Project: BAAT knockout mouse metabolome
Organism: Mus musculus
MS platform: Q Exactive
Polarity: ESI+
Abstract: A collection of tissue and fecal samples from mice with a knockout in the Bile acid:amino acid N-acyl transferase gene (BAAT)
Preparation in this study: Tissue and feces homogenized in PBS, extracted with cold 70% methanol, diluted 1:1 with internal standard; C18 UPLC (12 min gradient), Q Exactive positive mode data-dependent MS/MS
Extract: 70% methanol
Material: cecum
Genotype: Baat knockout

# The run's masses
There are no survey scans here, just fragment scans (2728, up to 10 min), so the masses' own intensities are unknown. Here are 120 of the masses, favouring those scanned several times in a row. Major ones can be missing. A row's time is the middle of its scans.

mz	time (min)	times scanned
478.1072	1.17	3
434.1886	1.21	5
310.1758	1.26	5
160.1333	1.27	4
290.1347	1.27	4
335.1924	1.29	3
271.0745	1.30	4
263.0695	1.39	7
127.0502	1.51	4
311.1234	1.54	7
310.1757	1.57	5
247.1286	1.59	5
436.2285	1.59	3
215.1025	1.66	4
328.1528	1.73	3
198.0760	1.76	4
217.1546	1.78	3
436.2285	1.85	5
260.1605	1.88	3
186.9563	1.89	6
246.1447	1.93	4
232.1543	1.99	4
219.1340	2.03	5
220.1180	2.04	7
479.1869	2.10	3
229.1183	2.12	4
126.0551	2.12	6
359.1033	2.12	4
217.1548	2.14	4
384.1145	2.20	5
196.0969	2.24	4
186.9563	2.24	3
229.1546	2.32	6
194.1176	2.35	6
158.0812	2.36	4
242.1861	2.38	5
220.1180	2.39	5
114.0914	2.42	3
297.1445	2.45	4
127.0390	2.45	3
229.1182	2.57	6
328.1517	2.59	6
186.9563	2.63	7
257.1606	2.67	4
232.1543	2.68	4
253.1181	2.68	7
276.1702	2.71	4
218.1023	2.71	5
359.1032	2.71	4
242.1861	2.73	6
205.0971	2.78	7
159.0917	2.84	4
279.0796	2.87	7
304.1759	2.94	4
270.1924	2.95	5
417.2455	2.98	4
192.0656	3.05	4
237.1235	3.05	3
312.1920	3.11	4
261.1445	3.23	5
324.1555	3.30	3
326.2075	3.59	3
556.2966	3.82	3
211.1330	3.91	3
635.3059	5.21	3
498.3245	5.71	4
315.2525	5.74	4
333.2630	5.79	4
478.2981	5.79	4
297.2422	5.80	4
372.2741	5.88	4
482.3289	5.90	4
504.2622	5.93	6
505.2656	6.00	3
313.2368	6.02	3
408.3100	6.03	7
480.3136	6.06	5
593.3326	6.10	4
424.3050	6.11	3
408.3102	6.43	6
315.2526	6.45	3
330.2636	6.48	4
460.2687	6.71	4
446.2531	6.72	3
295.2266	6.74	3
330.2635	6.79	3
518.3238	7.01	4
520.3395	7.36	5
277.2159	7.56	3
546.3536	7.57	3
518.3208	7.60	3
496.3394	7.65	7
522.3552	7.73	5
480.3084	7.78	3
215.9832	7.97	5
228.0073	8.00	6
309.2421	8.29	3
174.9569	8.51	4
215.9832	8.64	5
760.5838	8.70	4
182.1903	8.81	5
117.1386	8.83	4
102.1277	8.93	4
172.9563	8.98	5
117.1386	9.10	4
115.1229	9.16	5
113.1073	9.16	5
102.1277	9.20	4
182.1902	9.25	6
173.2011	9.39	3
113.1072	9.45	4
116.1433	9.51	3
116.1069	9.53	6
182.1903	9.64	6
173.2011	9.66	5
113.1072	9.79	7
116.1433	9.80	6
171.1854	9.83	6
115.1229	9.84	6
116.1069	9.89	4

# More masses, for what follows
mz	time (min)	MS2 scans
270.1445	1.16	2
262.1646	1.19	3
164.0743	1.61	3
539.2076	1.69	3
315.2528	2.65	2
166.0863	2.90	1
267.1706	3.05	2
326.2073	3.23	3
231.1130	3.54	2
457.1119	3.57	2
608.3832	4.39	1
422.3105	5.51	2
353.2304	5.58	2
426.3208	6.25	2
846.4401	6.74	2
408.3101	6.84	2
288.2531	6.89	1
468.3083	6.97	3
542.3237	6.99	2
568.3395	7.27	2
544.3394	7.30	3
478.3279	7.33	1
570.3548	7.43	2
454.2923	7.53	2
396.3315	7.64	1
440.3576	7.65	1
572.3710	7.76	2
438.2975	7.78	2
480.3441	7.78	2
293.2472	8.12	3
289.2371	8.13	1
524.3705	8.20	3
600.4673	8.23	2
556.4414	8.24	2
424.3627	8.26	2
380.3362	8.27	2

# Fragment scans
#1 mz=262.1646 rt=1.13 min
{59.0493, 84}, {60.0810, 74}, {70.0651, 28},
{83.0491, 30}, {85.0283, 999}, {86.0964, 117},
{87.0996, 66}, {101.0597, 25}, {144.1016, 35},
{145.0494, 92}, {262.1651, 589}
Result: [M+H]+ of CAR 5:0;O, C12H23NO5 (rule-based lipid annotation).
Peak formulas, by exact mass:
59.0493 C3H7O+
60.0810 C3H10N+
85.0283 C4H5O2+ (C8H19NO3 lost)
86.0964 C5H12N+ (C7H12O5 lost)
145.0494 C6H9O4+ (C6H15NO lost)
262.1651 C12H24NO5+ (precursor)

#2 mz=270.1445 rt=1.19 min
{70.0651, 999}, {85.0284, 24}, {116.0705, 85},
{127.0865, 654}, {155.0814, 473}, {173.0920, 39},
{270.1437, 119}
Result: [M+H]+ of C12H19N3O4; probably Gly-Pro-Pro, NCC(=O)N1CCCC1C(=O)N1CCCC1C(=O)O or a near isomer. (p = 0.81). Class: Polypeptides.
Peak formulas, by exact mass:
70.0651 C4H8N+
116.0705 C5H10NO2+ (C7H10N2O2 lost)
127.0865 C6H11N2O+ (C6H9NO3 lost)
155.0814 C7H11N2O2+ (C5H9NO2 lost)
270.1437 C12H20N3O4+ (precursor)

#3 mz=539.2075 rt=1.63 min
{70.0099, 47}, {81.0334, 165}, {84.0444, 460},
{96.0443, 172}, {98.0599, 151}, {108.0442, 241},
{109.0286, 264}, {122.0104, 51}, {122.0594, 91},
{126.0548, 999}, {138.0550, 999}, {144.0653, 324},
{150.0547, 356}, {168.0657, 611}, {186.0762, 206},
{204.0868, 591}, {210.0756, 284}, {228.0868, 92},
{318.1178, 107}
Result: Putatively (NAG)(DAM)-None (C21H34N2O14, [M+H]+): CC(=O)NC1C(OC2C(COC(C)=O)OC(O)C(NC(C)=O)C2OC(C)C(=O)O)OC(CO)C(O)C1O A positional isomer or stereoisomer could give the same spectrum. Compound class: Organooxygen compounds.
Peak formulas, by exact mass:
84.0444 C4H6NO+
108.0442 C6H6NO+
109.0286 C6H5O2+
126.0548 C6H8NO2+
138.0550 C7H8NO2+
144.0653 C6H10NO3+
150.0547 C8H8NO2+
168.0657 C8H10NO3+
186.0762 C8H12NO4+
204.0868 C8H14NO5+ HexNAc oxonium
210.0756 C10H12NO4+

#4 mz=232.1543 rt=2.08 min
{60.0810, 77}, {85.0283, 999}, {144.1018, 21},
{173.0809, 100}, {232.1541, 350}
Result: C11H22NO4, seen as [M]+: CAR 4:0. The spectrum gives chain length, not branching or attachment site. Compound class: acylcarnitine.
Peak formulas, by exact mass:
60.0810 C3H10N+ (C8H12O4 lost)
85.0283 C4H5O2+ (C7H17NO2 lost)
144.1018 C7H14NO2+ (C4H8O2 lost)
173.0809 C8H13O4+ (C3H9N lost)
232.1541 C11H22NO4+ (precursor)

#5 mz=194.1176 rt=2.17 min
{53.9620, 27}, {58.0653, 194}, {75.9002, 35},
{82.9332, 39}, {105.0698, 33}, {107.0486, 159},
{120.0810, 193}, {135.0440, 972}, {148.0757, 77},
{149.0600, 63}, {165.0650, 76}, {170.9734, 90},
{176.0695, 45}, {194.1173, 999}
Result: [M]+ of C11H16NO2; best candidate, uncertain: (4-carboxyphenyl)methyl-trimethylazanium, C[N+](C)(C)Cc1ccc(C(=O)O)cc1. (p = 0.54).
Peak formulas, by exact mass:
58.0653 C3H8N+ (C8H8O2 lost)
107.0486 C7H7O+ (C4H9NO lost)
120.0810 C8H10N+ (C3H6O2 lost)
135.0440 C8H7O2+ (C3H9N lost)
148.0757 C9H10NO+ (C2H6O lost)
149.0600 C9H9O2+ (C2H7N lost)
194.1173 C11H16NO2+ (precursor)
Candidates for C11H16NO2 [M]+, with the chance of each:
0.54 (4-carboxyphenyl)methyl-trimethylazanium, C[N+](C)(C)Cc1ccc(C(=O)O)cc1
0.06 (3-carboxyphenyl)methyl-trimethylazanium, C[N+](C)(C)Cc1cccc(C(=O)O)c1
0.40 none of these

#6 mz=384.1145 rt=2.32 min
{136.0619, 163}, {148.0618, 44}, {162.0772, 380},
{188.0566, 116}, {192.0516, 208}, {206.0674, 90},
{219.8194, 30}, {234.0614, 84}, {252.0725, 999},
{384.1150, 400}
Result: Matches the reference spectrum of S-N6-succinyladenosine. Formula C14H17N5O8, ion [M+H]+, structure O=C(O)CC(Nc1ncnc2c1ncn2C1OC(CO)C(O)C1O)C(=O)O. (Purine nucleosides).
Peak formulas, by exact mass:
136.0619 C5H6N5+ protonated adenine
148.0618 C6H6N5+
162.0772 C7H8N5+
188.0566 C8H6N5O+ (C6H12O7 lost)
192.0516 C7H6N5O2+ (C7H12O6 lost)
206.0674 C8H8N5O2+ (C6H10O6 lost)
252.0725 C9H10N5O4+ (*n1cnc2c(NC(CC(=O)O)C(=O)O)ncnc21)
384.1150 C14H18N5O8+ (precursor)

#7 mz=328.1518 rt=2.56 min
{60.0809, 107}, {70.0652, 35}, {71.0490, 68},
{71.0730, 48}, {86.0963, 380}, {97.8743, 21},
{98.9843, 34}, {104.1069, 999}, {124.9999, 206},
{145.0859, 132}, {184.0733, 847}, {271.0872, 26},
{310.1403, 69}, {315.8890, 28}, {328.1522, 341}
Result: A weak lead: LPC 4:0, C12H26NO7P, [M+H]+. (p = 0.62).
Peak formulas, by exact mass:
60.0809 C3H10N+
71.0490 C4H7O+
86.0963 C5H12N+
104.1069 C5H14NO+
124.9999 C2H6O4P+
145.0859 C7H13O3+ (C5H14NO4P lost)
184.0733 C5H15NO4P+ (C7H12O3 lost)
310.1403 C12H25NO6P+ (H2O lost)
328.1522 C12H27NO7P+ (precursor)

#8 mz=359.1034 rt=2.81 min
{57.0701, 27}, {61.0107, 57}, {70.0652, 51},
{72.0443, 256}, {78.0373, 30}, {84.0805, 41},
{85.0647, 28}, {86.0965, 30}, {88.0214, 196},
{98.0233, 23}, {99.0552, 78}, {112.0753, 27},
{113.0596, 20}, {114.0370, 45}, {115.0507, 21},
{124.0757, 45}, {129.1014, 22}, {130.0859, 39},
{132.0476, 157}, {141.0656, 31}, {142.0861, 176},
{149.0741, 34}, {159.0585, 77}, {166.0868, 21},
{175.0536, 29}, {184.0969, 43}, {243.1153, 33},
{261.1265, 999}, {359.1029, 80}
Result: Likely Phosphopantetheine, CC(C)(COP(=O)(O)O)C(O)C(=O)NCCC(=O)NCCS (C11H23N2O7PS, [M+H]+). (p = 0.80). Class: Organic phosphoric acids and derivatives.
Peak formulas, by exact mass:
61.0107 C2H5S+
70.0652 C4H8N+
72.0443 C3H6NO+
84.0805 C5H10N+
88.0214 C3H6NS+
99.0552 C4H7N2O+
114.0370 C5H8NS+
124.0757 C7H10NO+
132.0476 C5H10NOS+ (*CCC(=O)NCCS)
142.0861 C7H12NO2+
159.0585 C6H11N2OS+
184.0969 C9H14NO3+
261.1265 C11H21N2O3S+ (*CC(C)(C)C(O)C(=O)NCCC(=O)NCCS)
359.1029 C11H24N2O7PS+ (precursor)
Candidates for C11H23N2O7PS [M+H]+, with the chance of each:
0.80 Phosphopantetheine, CC(C)(COP(=O)(O)O)C(O)C(=O)NCCC(=O)NCCS
0.20 none of these

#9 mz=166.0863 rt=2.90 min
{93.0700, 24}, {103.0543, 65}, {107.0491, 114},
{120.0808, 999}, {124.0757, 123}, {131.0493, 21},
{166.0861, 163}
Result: [M+H]+, C9H11NO2, NC(Cc1ccccc1)C(=O)O, Phenylalanine [level 2]. (Organic acids and derivatives / Carboxylic acids and derivatives).
Peak formulas, by exact mass:
93.0700 C7H9+ (C2H3NO2 lost)
103.0543 C8H7+ (CH5NO2 lost)
107.0491 C7H7O+ (C2H5NO lost)
120.0808 C8H10N+ (CH2O2 lost)
131.0493 C9H7O+ (H2O + NH3 lost)
166.0861 C9H12NO2+ (precursor)

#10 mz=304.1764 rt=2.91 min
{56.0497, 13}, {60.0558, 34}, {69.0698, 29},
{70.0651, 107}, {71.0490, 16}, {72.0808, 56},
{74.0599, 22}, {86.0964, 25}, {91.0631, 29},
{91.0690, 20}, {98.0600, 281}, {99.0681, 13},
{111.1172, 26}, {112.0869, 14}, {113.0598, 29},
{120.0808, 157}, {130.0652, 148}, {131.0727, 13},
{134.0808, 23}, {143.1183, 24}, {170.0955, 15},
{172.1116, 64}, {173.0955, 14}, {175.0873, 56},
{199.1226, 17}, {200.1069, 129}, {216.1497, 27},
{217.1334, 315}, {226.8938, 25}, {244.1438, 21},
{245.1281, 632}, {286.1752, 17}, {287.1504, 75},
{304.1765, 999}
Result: [M+H]+ of C15H21N5O2; probably N=C(N)NCCCC1NC(=O)C(Cc2ccccc2)NC1=O or a near isomer. (p = 0.77). Class: Carboxylic acids and derivatives.
Peak formulas, by exact mass:
69.0698 C5H9+
70.0651 C4H8N+
72.0808 C4H10N+
98.0600 C5H8NO+
111.1172 C8H15+ (C7H7N5O2 lost)
113.0598 C6H9O2+ (C9H13N5 lost)
120.0808 C8H10N+ (C7H12N4O2 lost)
130.0652 C9H8N+ (C6H14N4O2 lost)
172.1116 C12H14N+ (C3H8N4O2 lost)
175.0873 C10H11N2O+ (C5H11N3O lost)
200.1069 C13H14NO+ (C2H8N4O lost)
216.1497 C13H18N3+ (C2H4N2O2 lost)
217.1334 C13H17N2O+ (C2H5N3O lost)
245.1281 C14H17N2O2+ (CH5N3 lost)
287.1504 C15H19N4O2+ (NH3 lost)
304.1765 C15H22N5O2+ (precursor)

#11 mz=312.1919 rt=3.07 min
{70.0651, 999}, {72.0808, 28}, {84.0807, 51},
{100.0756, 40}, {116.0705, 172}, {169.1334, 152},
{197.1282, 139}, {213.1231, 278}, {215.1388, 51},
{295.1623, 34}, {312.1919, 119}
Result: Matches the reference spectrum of Val-pro-pro. Formula C15H25N3O4, ion [M+H]+, structure CC(C)C(N)C(=O)N1CCCC1C(=O)N1CCCC1C(=O)O. Compound class: Organic Polymers / Polypeptides.
Peak formulas, by exact mass:
70.0651 C4H8N+ pyrrolinium (proline/pyrrolidine immonium)
72.0808 C4H10N+ valine immonium
116.0705 C5H10NO2+ (*N1CCCC1C(=O)O)
169.1334 C9H17N2O+ (*C1CCCN1C(=O)C(N)C(C)C)
197.1282 C10H17N2O2+ (*C(=O)C1CCCN1C(=O)C(N)C(C)C)
213.1231 C10H17N2O3+ (*N1CCCC1C(=O)N1CCCC1C(=O)O)
312.1919 C15H26N3O4+ (precursor)

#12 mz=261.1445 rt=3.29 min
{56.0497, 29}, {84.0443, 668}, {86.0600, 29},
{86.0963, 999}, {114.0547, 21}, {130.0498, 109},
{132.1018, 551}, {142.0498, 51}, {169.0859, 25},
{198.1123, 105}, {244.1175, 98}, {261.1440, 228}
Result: Level 2: gamma-Glutamylleucine | C11H20N2O5 | [M+H]+ | CC(C)CC(NC(=O)CCC(N)C(=O)O)C(=O)O Regioisomers cannot be ruled out by MS2. Class: Organic acids and derivatives > Carboxylic acids and derivatives.
Peak formulas, by exact mass:
56.0497 C3H6N+
84.0443 C4H6NO+ (C7H15NO4 lost)
86.0600 C4H8NO+ (C7H13NO4 lost)
86.0963 C5H12N+ (C6H9NO5 lost)
130.0498 C5H8NO3+ (C6H13NO2 lost)
132.1018 C6H14NO2+ (C5H7NO3 lost)
142.0498 C6H8NO3+ (C5H13NO2 lost)
169.0859 C9H13O3+ (C2H8N2O2 lost)
198.1123 C10H16NO3+ (CH5NO2 lost)
244.1175 C11H18NO5+ (NH3 lost)
261.1440 C11H21N2O5+ (precursor)

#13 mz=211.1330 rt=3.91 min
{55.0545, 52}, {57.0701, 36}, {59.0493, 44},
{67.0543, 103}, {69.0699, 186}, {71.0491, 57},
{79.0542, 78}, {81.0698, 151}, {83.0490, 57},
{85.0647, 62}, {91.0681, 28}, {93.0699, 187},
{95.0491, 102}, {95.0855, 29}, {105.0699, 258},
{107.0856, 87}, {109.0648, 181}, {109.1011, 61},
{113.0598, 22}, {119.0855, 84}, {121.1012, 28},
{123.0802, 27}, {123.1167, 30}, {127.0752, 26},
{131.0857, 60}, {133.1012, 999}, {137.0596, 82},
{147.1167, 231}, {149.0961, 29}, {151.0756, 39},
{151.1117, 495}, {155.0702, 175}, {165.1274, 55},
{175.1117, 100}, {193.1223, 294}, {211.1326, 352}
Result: Level 2: Jasmonic acid | C12H18O3 | [M+H]+ | CCC=CCC1C(=O)CCC1CC(=O)O. (Lipids and lipid-like molecules / Fatty Acyls).
Peak formulas, by exact mass:
55.0545 C4H7+ (*C=CCC)
57.0701 C4H9+ (*C=CCC)
67.0543 C5H7+ (C7H12O3 lost)
69.0699 C5H9+ (*CC=CCC)
71.0491 C4H7O+ (C8H12O2 lost)
79.0542 C6H7+ (C6H12O3 lost)
81.0698 C6H9+ (C6H10O3 lost)
83.0490 C5H7O+ (C7H12O2 lost)
85.0647 C5H9O+ (C7H10O2 lost)
93.0699 C7H9+ (C5H10O3 lost)
95.0491 C6H7O+ (C6H12O2 lost)
95.0855 C7H11+ (C5H8O3 lost)
105.0699 C8H9+ (C4H10O3 lost)
107.0856 C8H11+ (C4H8O3 lost)
109.0648 C7H9O+ (C5H10O2 lost)
109.1011 C8H13+ (C4H6O3 lost)
113.0598 C6H9O2+ (C6H10O lost)
119.0855 C9H11+ (C3H8O3 lost)
121.1012 C9H13+ (C3H6O3 lost)
123.0802 C8H11O+ (C4H8O2 lost)
123.1167 C9H15+ (C3H4O3 lost)
127.0752 C7H11O2+ (C5H8O lost)
131.0857 C10H11+
133.1012 C10H13+ (C2H6O3 lost)
137.0596 C8H9O2+ (C4H10O lost)
147.1167 C11H15+ (CH2O2 + H2O lost)
149.0961 C10H13O+ (C2H6O2 lost)
151.0756 C9H11O2+ (C3H8O lost)
151.1117 C10H15O+ (*C1CCC(=O)C1CC=CCC)
155.0702 C8H11O3+ (*CC1C(=O)CCC1CC(=O)O)
165.1274 C11H17O+ (CH2O2 lost)
175.1117 C12H15O+ (2 H2O lost)
193.1223 C12H17O2+ (H2O lost)
211.1326 C12H19O3+ (precursor)

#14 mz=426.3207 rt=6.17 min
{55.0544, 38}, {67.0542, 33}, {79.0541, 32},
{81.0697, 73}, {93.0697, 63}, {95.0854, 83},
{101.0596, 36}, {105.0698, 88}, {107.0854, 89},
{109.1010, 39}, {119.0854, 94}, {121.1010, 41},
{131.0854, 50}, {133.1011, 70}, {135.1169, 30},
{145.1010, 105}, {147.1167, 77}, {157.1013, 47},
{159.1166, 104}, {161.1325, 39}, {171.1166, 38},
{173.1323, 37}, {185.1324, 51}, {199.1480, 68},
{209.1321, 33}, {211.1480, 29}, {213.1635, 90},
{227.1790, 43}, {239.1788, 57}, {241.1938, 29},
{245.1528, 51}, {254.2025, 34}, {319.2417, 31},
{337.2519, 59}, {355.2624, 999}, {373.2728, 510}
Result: Putatively cholic acid (C24H40O5, [M+NH4]+): OC1CCC2(C)C(C1)CC(O)C1C2CC(O)C2(C)C(C(C)CCC(=O)O)CCC12 A positional isomer or stereoisomer could give the same spectrum. Belongs to Lipids and lipid-like molecules / Steroids and steroid derivatives.
Peak formulas, by exact mass:
55.0544 C4H7+
67.0542 C5H7+
79.0541 C6H7+
81.0697 C6H9+
93.0697 C7H9+
95.0854 C7H11+
101.0596 C5H9O2+ (*C(C)CCC(=O)O)
105.0698 C8H9+
107.0854 C8H11+
109.1010 C8H13+
119.0854 C9H11+
121.1010 C9H13+
131.0854 C10H11+
133.1011 C10H13+
145.1010 C11H13+
147.1167 C11H15+
157.1013 C12H13+
159.1166 C12H15+
161.1325 C12H17+
171.1166 C13H15+
173.1323 C13H17+
185.1324 C14H17+
199.1480 C15H19+
209.1321 C16H17+
211.1480 C16H19+
213.1635 C16H21+
227.1790 C17H23+
337.2519 C24H33O+
355.2624 C24H35O2+
373.2728 C24H37O3+ (2 H2O + NH3 lost)

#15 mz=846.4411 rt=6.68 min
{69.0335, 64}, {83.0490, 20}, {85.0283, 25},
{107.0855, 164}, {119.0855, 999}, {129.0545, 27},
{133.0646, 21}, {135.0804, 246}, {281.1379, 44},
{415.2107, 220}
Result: Tentatively Eplerenone, COC(=O)C1CC2=CC(=O)CCC2(C)C23OC2CC2(C)C(CCC24CCC(=O)O4)C13 or a related isomer (C24H30O6, [2M+NH4]+). Another ion of the same compound would help confirm this. (p = 0.52).
Peak formulas, by exact mass:
69.0335 C4H5O+
107.0855 C8H11+
119.0855 C9H11+
135.0804 C9H11O+
281.1379 C15H21O5+
415.2107 C24H31O6+

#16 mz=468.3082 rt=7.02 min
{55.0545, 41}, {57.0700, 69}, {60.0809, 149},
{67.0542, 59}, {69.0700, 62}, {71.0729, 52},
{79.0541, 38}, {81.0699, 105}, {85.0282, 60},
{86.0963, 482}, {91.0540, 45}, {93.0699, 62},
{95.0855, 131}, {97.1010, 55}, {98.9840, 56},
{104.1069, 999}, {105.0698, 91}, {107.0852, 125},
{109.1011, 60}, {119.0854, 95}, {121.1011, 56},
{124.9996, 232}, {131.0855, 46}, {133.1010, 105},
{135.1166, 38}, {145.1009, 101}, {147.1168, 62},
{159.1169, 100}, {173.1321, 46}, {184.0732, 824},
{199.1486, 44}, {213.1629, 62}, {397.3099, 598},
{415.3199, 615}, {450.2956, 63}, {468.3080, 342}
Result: LPC 14:0, C22H46NO7P, [M+H]+; lysophosphatidylcholine by its class-specific fragments. Branching and the place of the chain on the backbone are not determined.
Peak formulas, by exact mass:
55.0545 C4H7+
57.0700 C4H9+
60.0809 C3H10N+
67.0542 C5H7+
69.0700 C5H9+
81.0699 C6H9+
85.0282 C4H5O2+
86.0963 C5H12N+
91.0540 C7H7+
93.0699 C7H9+
95.0855 C7H11+
97.1010 C7H13+
98.9840 H4O4P+
104.1069 C5H14NO+
105.0698 C8H9+
107.0852 C8H11+
109.1011 C8H13+
119.0854 C9H11+
121.1011 C9H13+
124.9996 C2H6O4P+
131.0855 C10H11+
133.1010 C10H13+
145.1009 C11H13+
147.1168 C11H15+
159.1169 C12H15+
173.1321 C13H17+
184.0732 C5H15NO4P+
199.1486 C15H19+
213.1629 C16H21+
450.2956 C22H45NO6P+ (H2O lost)
468.3080 C22H47NO7P+ (precursor)

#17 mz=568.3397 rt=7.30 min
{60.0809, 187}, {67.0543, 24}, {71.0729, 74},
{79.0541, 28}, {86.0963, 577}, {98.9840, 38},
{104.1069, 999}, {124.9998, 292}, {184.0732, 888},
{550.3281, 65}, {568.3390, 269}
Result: Level 3: LPC 22:6 | C30H50NO7P | [M+H]+. Double-bond position and branching are not determined.
Peak formulas, by exact mass:
60.0809 C3H10N+
86.0963 C5H12N+
104.1069 C5H14NO+
124.9998 C2H6O4P+
184.0732 C5H15NO4P+
550.3281 C30H49NO6P+ (H2O lost)
568.3390 C30H51NO7P+ (precursor)

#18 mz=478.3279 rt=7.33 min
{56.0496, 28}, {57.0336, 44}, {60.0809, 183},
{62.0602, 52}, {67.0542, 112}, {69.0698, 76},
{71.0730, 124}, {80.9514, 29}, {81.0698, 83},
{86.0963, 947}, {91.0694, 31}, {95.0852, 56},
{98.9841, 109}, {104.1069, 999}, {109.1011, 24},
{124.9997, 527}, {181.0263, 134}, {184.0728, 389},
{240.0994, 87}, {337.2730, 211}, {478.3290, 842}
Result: A weak lead: LPC O-16:2, C24H48NO6P, [M+H]+. (p = 0.51).
Peak formulas, by exact mass:
57.0336 C3H5O+
60.0809 C3H10N+
62.0602 C2H8NO+
67.0542 C5H7+
69.0698 C5H9+
81.0698 C6H9+
86.0963 C5H12N+
95.0852 C7H11+
98.9841 H4O4P+
104.1069 C5H14NO+
124.9997 C2H6O4P+
181.0263 C5H10O5P+
184.0728 C5H15NO4P+
240.0994 C8H19NO5P+
337.2730 C21H37O3+
478.3290 C24H49NO6P+ (precursor)

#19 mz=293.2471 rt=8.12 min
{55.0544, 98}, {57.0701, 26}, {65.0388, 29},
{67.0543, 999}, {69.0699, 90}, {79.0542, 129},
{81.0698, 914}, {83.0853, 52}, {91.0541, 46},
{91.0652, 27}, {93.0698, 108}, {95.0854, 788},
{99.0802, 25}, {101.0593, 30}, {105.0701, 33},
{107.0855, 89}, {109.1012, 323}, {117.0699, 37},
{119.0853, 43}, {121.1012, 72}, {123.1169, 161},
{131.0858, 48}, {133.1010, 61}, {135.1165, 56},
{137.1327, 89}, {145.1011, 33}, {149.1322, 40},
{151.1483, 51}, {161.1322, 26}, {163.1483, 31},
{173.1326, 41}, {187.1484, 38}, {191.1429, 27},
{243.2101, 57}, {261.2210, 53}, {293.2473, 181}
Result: A weak lead: FA 18:3 methyl ester, C19H32O2, [M+H]+. (p = 0.59).
Peak formulas, by exact mass:
55.0544 C4H7+
67.0543 C5H7+
69.0699 C5H9+
79.0542 C6H7+
81.0698 C6H9+
83.0853 C6H11+
91.0541 C7H7+
93.0698 C7H9+
95.0854 C7H11+ (C12H22O2 lost)
107.0855 C8H11+ (C11H22O2 lost)
109.1012 C8H13+ (C11H20O2 lost)
119.0853 C9H11+ (C10H22O2 lost)
121.1012 C9H13+ (C10H20O2 lost)
123.1169 C9H15+ (C10H18O2 lost)
131.0858 C10H11+
133.1010 C10H13+ (C9H20O2 lost)
135.1165 C10H15+ (C9H18O2 lost)
137.1327 C10H17+ (C9H16O2 lost)
149.1322 C11H17+ (C8H16O2 lost)
151.1483 C11H19+ (C8H14O2 lost)
243.2101 C18H27+
261.2210 C18H29O+ (CH4O lost)
293.2473 C19H33O2+ (precursor)

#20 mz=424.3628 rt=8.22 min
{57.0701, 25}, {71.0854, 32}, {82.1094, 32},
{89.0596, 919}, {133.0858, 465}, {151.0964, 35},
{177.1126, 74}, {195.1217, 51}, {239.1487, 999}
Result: [M+NH4]+ of C22H46O6; probably Laureth-5, CCCCCCCCCCCCOCCOCCOCCOCCOCCO or a near isomer. (p = 0.78). Class: Organooxygen compounds.
Peak formulas, by exact mass:
195.1217 C8H19O5+
239.1487 C10H23O6+ (C12H27N lost)
Candidates for C22H46O6 [M+NH4]+, with the chance of each:
0.49 Laureth-5, CCCCCCCCCCCCOCCOCCOCCOCCOCCO
0.17 CCCCCCCCCCC(C)OCCOCCOCCOCCOCCO
0.09 CCCCCCCCCC(CC)OCCOCCOCCOCCOCCO
0.04 CCCCCCCC(CCCC)OCCOCCOCCOCCOCCO
0.21 none of these

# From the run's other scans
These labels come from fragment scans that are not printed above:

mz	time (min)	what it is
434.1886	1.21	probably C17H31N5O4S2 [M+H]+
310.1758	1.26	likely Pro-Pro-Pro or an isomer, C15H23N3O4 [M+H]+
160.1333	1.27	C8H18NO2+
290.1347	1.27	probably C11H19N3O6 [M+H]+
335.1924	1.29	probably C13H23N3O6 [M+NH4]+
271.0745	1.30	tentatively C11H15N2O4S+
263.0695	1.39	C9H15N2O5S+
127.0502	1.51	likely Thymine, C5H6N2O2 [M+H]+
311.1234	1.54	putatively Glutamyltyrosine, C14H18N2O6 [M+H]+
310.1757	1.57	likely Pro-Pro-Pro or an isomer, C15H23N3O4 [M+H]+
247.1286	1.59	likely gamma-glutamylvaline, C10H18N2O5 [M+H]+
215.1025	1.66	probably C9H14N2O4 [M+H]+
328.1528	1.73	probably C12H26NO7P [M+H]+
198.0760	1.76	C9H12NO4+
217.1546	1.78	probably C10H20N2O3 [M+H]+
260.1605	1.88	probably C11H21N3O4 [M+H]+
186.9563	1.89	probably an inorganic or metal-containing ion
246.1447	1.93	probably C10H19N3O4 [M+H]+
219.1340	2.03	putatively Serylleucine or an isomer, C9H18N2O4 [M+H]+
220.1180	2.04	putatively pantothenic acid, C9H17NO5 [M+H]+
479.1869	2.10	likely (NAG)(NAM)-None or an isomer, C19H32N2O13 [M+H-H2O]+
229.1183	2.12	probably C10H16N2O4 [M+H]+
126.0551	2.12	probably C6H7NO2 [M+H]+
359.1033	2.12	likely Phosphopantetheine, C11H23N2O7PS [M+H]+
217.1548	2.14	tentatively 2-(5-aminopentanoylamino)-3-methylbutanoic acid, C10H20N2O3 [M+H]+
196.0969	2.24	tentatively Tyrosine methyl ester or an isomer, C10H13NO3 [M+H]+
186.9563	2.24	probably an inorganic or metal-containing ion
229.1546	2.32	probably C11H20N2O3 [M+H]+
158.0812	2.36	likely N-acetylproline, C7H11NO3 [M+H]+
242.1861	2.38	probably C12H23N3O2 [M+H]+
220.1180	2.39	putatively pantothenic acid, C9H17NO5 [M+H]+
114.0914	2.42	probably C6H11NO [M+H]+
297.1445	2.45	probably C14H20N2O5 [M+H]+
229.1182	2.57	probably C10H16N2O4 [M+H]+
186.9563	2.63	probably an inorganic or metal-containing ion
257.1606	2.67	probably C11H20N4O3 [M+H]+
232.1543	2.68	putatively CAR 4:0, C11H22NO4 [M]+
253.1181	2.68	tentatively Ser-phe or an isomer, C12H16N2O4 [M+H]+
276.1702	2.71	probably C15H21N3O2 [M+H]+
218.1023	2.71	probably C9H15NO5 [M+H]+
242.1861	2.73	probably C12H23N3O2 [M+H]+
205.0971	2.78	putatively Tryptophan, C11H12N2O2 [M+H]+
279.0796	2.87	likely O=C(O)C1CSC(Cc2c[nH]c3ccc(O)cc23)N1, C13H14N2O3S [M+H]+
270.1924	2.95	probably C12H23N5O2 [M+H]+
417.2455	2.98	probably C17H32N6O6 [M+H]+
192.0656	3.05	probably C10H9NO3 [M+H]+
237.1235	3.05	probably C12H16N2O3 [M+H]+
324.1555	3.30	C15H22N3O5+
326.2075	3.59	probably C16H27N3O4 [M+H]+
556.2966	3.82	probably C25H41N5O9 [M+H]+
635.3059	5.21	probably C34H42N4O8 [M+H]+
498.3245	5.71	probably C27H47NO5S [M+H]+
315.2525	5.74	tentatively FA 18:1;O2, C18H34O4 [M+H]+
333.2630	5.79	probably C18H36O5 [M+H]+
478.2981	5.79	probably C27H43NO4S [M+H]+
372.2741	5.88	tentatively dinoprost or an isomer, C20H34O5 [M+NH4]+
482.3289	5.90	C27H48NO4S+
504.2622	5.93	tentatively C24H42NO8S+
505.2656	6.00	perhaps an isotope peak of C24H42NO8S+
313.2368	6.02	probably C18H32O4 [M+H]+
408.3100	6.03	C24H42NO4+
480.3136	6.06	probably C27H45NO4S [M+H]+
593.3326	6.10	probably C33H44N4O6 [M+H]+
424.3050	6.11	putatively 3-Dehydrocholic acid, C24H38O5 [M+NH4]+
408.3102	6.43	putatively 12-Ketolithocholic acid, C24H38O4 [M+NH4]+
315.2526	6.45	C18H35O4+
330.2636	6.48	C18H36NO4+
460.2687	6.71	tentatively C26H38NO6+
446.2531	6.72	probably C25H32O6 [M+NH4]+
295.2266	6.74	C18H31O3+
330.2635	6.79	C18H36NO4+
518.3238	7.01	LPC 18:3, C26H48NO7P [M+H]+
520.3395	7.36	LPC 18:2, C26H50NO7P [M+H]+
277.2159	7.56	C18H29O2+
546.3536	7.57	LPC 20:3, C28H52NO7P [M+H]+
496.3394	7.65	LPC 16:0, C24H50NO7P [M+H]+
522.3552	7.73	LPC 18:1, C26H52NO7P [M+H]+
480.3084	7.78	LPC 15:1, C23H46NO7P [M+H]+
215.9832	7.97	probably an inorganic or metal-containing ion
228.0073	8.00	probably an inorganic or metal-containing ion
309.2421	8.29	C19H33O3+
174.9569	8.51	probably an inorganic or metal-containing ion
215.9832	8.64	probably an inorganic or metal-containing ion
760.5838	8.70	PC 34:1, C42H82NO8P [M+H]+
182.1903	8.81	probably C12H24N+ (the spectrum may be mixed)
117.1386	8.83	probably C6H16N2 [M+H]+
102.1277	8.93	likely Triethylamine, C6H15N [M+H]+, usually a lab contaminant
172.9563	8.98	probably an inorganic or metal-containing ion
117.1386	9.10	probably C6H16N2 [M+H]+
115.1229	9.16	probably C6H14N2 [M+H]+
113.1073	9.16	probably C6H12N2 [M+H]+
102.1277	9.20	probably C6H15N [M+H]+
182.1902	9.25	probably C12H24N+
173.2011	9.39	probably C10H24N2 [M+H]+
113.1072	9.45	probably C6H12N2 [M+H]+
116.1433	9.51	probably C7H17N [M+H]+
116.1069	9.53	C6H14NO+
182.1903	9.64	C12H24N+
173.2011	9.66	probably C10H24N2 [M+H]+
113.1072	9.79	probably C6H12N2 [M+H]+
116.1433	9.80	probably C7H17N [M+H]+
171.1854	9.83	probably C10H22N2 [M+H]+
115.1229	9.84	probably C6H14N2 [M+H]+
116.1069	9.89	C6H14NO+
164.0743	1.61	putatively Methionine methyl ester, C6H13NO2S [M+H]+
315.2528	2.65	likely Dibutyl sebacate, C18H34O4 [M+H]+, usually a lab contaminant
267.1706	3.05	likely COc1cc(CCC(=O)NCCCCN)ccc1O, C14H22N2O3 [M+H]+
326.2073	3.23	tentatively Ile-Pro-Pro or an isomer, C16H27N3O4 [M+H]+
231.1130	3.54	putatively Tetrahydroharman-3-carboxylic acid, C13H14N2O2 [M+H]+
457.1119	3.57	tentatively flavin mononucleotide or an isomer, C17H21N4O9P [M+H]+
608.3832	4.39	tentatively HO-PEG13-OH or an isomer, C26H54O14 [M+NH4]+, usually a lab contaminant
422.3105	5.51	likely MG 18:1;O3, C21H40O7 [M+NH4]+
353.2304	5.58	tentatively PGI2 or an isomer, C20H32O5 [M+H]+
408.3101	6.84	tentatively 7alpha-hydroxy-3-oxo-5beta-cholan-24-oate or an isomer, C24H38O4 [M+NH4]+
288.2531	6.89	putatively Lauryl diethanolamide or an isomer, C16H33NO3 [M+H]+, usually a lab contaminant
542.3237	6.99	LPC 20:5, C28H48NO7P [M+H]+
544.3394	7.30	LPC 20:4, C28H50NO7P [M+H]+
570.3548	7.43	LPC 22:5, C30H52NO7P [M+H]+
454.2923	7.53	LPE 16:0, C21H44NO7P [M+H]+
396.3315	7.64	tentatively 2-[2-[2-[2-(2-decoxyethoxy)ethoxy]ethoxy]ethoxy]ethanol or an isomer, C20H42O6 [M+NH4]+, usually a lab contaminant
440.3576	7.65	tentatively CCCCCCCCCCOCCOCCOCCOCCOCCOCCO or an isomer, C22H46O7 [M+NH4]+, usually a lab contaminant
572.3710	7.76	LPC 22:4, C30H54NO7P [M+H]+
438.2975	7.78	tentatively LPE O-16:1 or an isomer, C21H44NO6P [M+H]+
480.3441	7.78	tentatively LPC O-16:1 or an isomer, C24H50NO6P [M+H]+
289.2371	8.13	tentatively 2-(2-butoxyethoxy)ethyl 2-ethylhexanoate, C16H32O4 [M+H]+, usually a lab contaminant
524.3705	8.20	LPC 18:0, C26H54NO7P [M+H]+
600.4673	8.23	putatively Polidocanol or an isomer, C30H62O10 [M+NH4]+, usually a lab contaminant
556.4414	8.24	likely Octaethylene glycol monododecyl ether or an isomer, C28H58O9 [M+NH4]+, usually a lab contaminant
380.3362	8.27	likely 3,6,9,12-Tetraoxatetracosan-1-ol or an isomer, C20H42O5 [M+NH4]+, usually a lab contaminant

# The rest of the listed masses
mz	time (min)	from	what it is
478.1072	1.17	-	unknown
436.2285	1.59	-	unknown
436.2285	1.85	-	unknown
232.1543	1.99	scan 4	putatively CAR 4:0, C11H22NO4 [M]+
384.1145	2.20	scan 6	putatively S-N6-succinyladenosine, C14H17N5O8 [M+H]+
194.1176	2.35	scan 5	tentatively (4-carboxyphenyl)methyl-trimethylazanium, C11H16NO2 [M]+, usually a lab contaminant
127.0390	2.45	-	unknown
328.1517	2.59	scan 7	tentatively LPC 4:0, C12H26NO7P [M+H]+
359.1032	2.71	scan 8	likely Phosphopantetheine, C11H23N2O7PS [M+H]+
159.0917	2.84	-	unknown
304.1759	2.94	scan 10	likely N=C(N)NCCCC1NC(=O)C(Cc2ccccc2)NC1=O or an isomer, C15H21N5O2 [M+H]+
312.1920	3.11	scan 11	putatively Val-pro-pro, C15H25N3O4 [M+H]+
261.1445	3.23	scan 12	putatively gamma-Glutamylleucine or an isomer, C11H20N2O5 [M+H]+
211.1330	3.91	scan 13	putatively Jasmonic acid, C12H18O3 [M+H]+
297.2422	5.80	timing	probably [M+H-H2O]+ of the molecule that gives 315.2525 (tentatively FA 18:1;O2)
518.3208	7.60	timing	probably [M+Na]+ of the molecule that gives 496.3394 (LPC 16:0)
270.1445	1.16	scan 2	likely Gly-Pro-Pro or an isomer, C12H19N3O4 [M+H]+
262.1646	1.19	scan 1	CAR 5:0;O, C12H23NO5 [M+H]+
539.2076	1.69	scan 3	putatively (NAG)(DAM)-None, C21H34N2O14 [M+H]+
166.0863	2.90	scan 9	putatively Phenylalanine, C9H11NO2 [M+H]+
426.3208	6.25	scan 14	putatively cholic acid, C24H40O5 [M+NH4]+
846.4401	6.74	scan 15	tentatively Eplerenone or an isomer, C24H30O6 [2M+NH4]+
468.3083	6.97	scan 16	LPC 14:0, C22H46NO7P [M+H]+
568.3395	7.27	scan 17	LPC 22:6, C30H50NO7P [M+H]+
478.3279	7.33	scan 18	tentatively LPC O-16:2, C24H48NO6P [M+H]+
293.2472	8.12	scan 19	tentatively FA 18:3 methyl ester, C19H32O2 [M+H]+
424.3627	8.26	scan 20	likely Laureth-5 or an isomer, C22H46O6 [M+NH4]+, usually a lab contaminant

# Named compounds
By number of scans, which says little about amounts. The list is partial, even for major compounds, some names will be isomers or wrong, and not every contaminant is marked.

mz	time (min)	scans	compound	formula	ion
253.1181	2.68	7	tentatively Ser-phe or an isomer	C12H16N2O4	[M+H]+
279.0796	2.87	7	likely O=C(O)C1CSC(Cc2c[nH]c3ccc(O)cc23)N1	C13H14N2O3S	[M+H]+
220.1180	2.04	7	putatively pantothenic acid	C9H17NO5	[M+H]+
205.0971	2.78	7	putatively Tryptophan	C11H12N2O2	[M+H]+
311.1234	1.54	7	putatively Glutamyltyrosine	C14H18N2O6	[M+H]+
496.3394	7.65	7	LPC 16:0	C24H50NO7P	[M+H]+
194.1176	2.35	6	tentatively (4-carboxyphenyl)methyl-trimethylazanium, usually a lab contaminant	C11H16NO2	[M]+
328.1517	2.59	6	tentatively LPC 4:0	C12H26NO7P	[M+H]+
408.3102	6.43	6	putatively 12-Ketolithocholic acid	C24H38O4	[M+NH4]+
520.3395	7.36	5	LPC 18:2	C26H50NO7P	[M+H]+
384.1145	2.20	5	putatively S-N6-succinyladenosine	C14H17N5O8	[M+H]+
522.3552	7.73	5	LPC 18:1	C26H52NO7P	[M+H]+
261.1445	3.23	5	putatively gamma-Glutamylleucine or an isomer	C11H20N2O5	[M+H]+
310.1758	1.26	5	likely Pro-Pro-Pro or an isomer	C15H23N3O4	[M+H]+
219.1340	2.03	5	putatively Serylleucine or an isomer	C9H18N2O4	[M+H]+
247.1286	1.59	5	likely gamma-glutamylvaline	C10H18N2O5	[M+H]+
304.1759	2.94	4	likely N=C(N)NCCCC1NC(=O)C(Cc2ccccc2)NC1=O or an isomer	C15H21N5O2	[M+H]+
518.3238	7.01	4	LPC 18:3	C26H48NO7P	[M+H]+
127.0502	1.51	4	likely Thymine	C5H6N2O2	[M+H]+
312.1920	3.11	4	putatively Val-pro-pro	C15H25N3O4	[M+H]+
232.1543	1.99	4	putatively CAR 4:0	C11H22NO4	[M]+
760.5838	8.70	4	PC 34:1	C42H82NO8P	[M+H]+
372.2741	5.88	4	tentatively dinoprost or an isomer	C20H34O5	[M+NH4]+
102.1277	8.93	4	likely Triethylamine, usually a lab contaminant	C6H15N	[M+H]+
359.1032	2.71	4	likely Phosphopantetheine	C11H23N2O7PS	[M+H]+
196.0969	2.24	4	tentatively Tyrosine methyl ester or an isomer	C10H13NO3	[M+H]+
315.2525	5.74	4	tentatively FA 18:1;O2	C18H34O4	[M+H]+
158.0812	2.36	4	likely N-acetylproline	C7H11NO3	[M+H]+
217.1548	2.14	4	tentatively 2-(5-aminopentanoylamino)-3-methylbutanoic acid	C10H20N2O3	[M+H]+
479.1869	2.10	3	likely (NAG)(NAM)-None or an isomer	C19H32N2O13	[M+H-H2O]+
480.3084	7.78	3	LPC 15:1	C23H46NO7P	[M+H]+
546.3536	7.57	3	LPC 20:3	C28H52NO7P	[M+H]+
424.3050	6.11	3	putatively 3-Dehydrocholic acid	C24H38O5	[M+NH4]+
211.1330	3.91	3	putatively Jasmonic acid	C12H18O3	[M+H]+
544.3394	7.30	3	LPC 20:4	C28H50NO7P	[M+H]+
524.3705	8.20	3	LPC 18:0	C26H54NO7P	[M+H]+
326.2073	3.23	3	tentatively Ile-Pro-Pro or an isomer	C16H27N3O4	[M+H]+
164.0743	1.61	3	putatively Methionine methyl ester	C6H13NO2S	[M+H]+
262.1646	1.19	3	CAR 5:0;O	C12H23NO5	[M+H]+
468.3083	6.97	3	LPC 14:0	C22H46NO7P	[M+H]+
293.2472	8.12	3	tentatively FA 18:3 methyl ester	C19H32O2	[M+H]+
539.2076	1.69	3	putatively (NAG)(DAM)-None	C21H34N2O14	[M+H]+
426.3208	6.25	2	putatively cholic acid	C24H40O5	[M+NH4]+
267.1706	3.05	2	likely COc1cc(CCC(=O)NCCCCN)ccc1O	C14H22N2O3	[M+H]+
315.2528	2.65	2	likely Dibutyl sebacate, usually a lab contaminant	C18H34O4	[M+H]+
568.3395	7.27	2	LPC 22:6	C30H50NO7P	[M+H]+
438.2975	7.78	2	tentatively LPE O-16:1 or an isomer	C21H44NO6P	[M+H]+
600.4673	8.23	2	putatively Polidocanol or an isomer, usually a lab contaminant	C30H62O10	[M+NH4]+
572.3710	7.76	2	LPC 22:4	C30H54NO7P	[M+H]+
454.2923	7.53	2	LPE 16:0	C21H44NO7P	[M+H]+
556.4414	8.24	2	likely Octaethylene glycol monododecyl ether or an isomer, usually a lab contaminant	C28H58O9	[M+NH4]+
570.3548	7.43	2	LPC 22:5	C30H52NO7P	[M+H]+
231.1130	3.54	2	putatively Tetrahydroharman-3-carboxylic acid	C13H14N2O2	[M+H]+
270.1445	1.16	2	likely Gly-Pro-Pro or an isomer	C12H19N3O4	[M+H]+
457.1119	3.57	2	tentatively flavin mononucleotide or an isomer	C17H21N4O9P	[M+H]+
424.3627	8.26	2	likely Laureth-5 or an isomer, usually a lab contaminant	C22H46O6	[M+NH4]+
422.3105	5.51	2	likely MG 18:1;O3	C21H40O7	[M+NH4]+
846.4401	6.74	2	tentatively Eplerenone or an isomer	C24H30O6	[2M+NH4]+
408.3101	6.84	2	tentatively 7alpha-hydroxy-3-oxo-5beta-cholan-24-oate or an isomer	C24H38O4	[M+NH4]+
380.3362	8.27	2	likely 3,6,9,12-Tetraoxatetracosan-1-ol or an isomer, usually a lab contaminant	C20H42O5	[M+NH4]+
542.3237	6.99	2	LPC 20:5	C28H48NO7P	[M+H]+
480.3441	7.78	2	tentatively LPC O-16:1 or an isomer	C24H50NO6P	[M+H]+
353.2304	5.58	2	tentatively PGI2 or an isomer	C20H32O5	[M+H]+
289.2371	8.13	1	tentatively 2-(2-butoxyethoxy)ethyl 2-ethylhexanoate, usually a lab contaminant	C16H32O4	[M+H]+
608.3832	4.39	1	tentatively HO-PEG13-OH or an isomer, usually a lab contaminant	C26H54O14	[M+NH4]+
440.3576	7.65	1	tentatively CCCCCCCCCCOCCOCCOCCOCCOCCOCCO or an isomer, usually a lab contaminant	C22H46O7	[M+NH4]+
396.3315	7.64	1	tentatively 2-[2-[2-[2-(2-decoxyethoxy)ethoxy]ethoxy]ethoxy]ethanol or an isomer, usually a lab contaminant	C20H42O6	[M+NH4]+
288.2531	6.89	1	putatively Lauryl diethanolamide or an isomer, usually a lab contaminant	C16H33NO3	[M+H]+
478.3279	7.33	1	tentatively LPC O-16:2	C24H48NO6P	[M+H]+
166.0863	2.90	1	putatively Phenylalanine	C9H11NO2	[M+H]+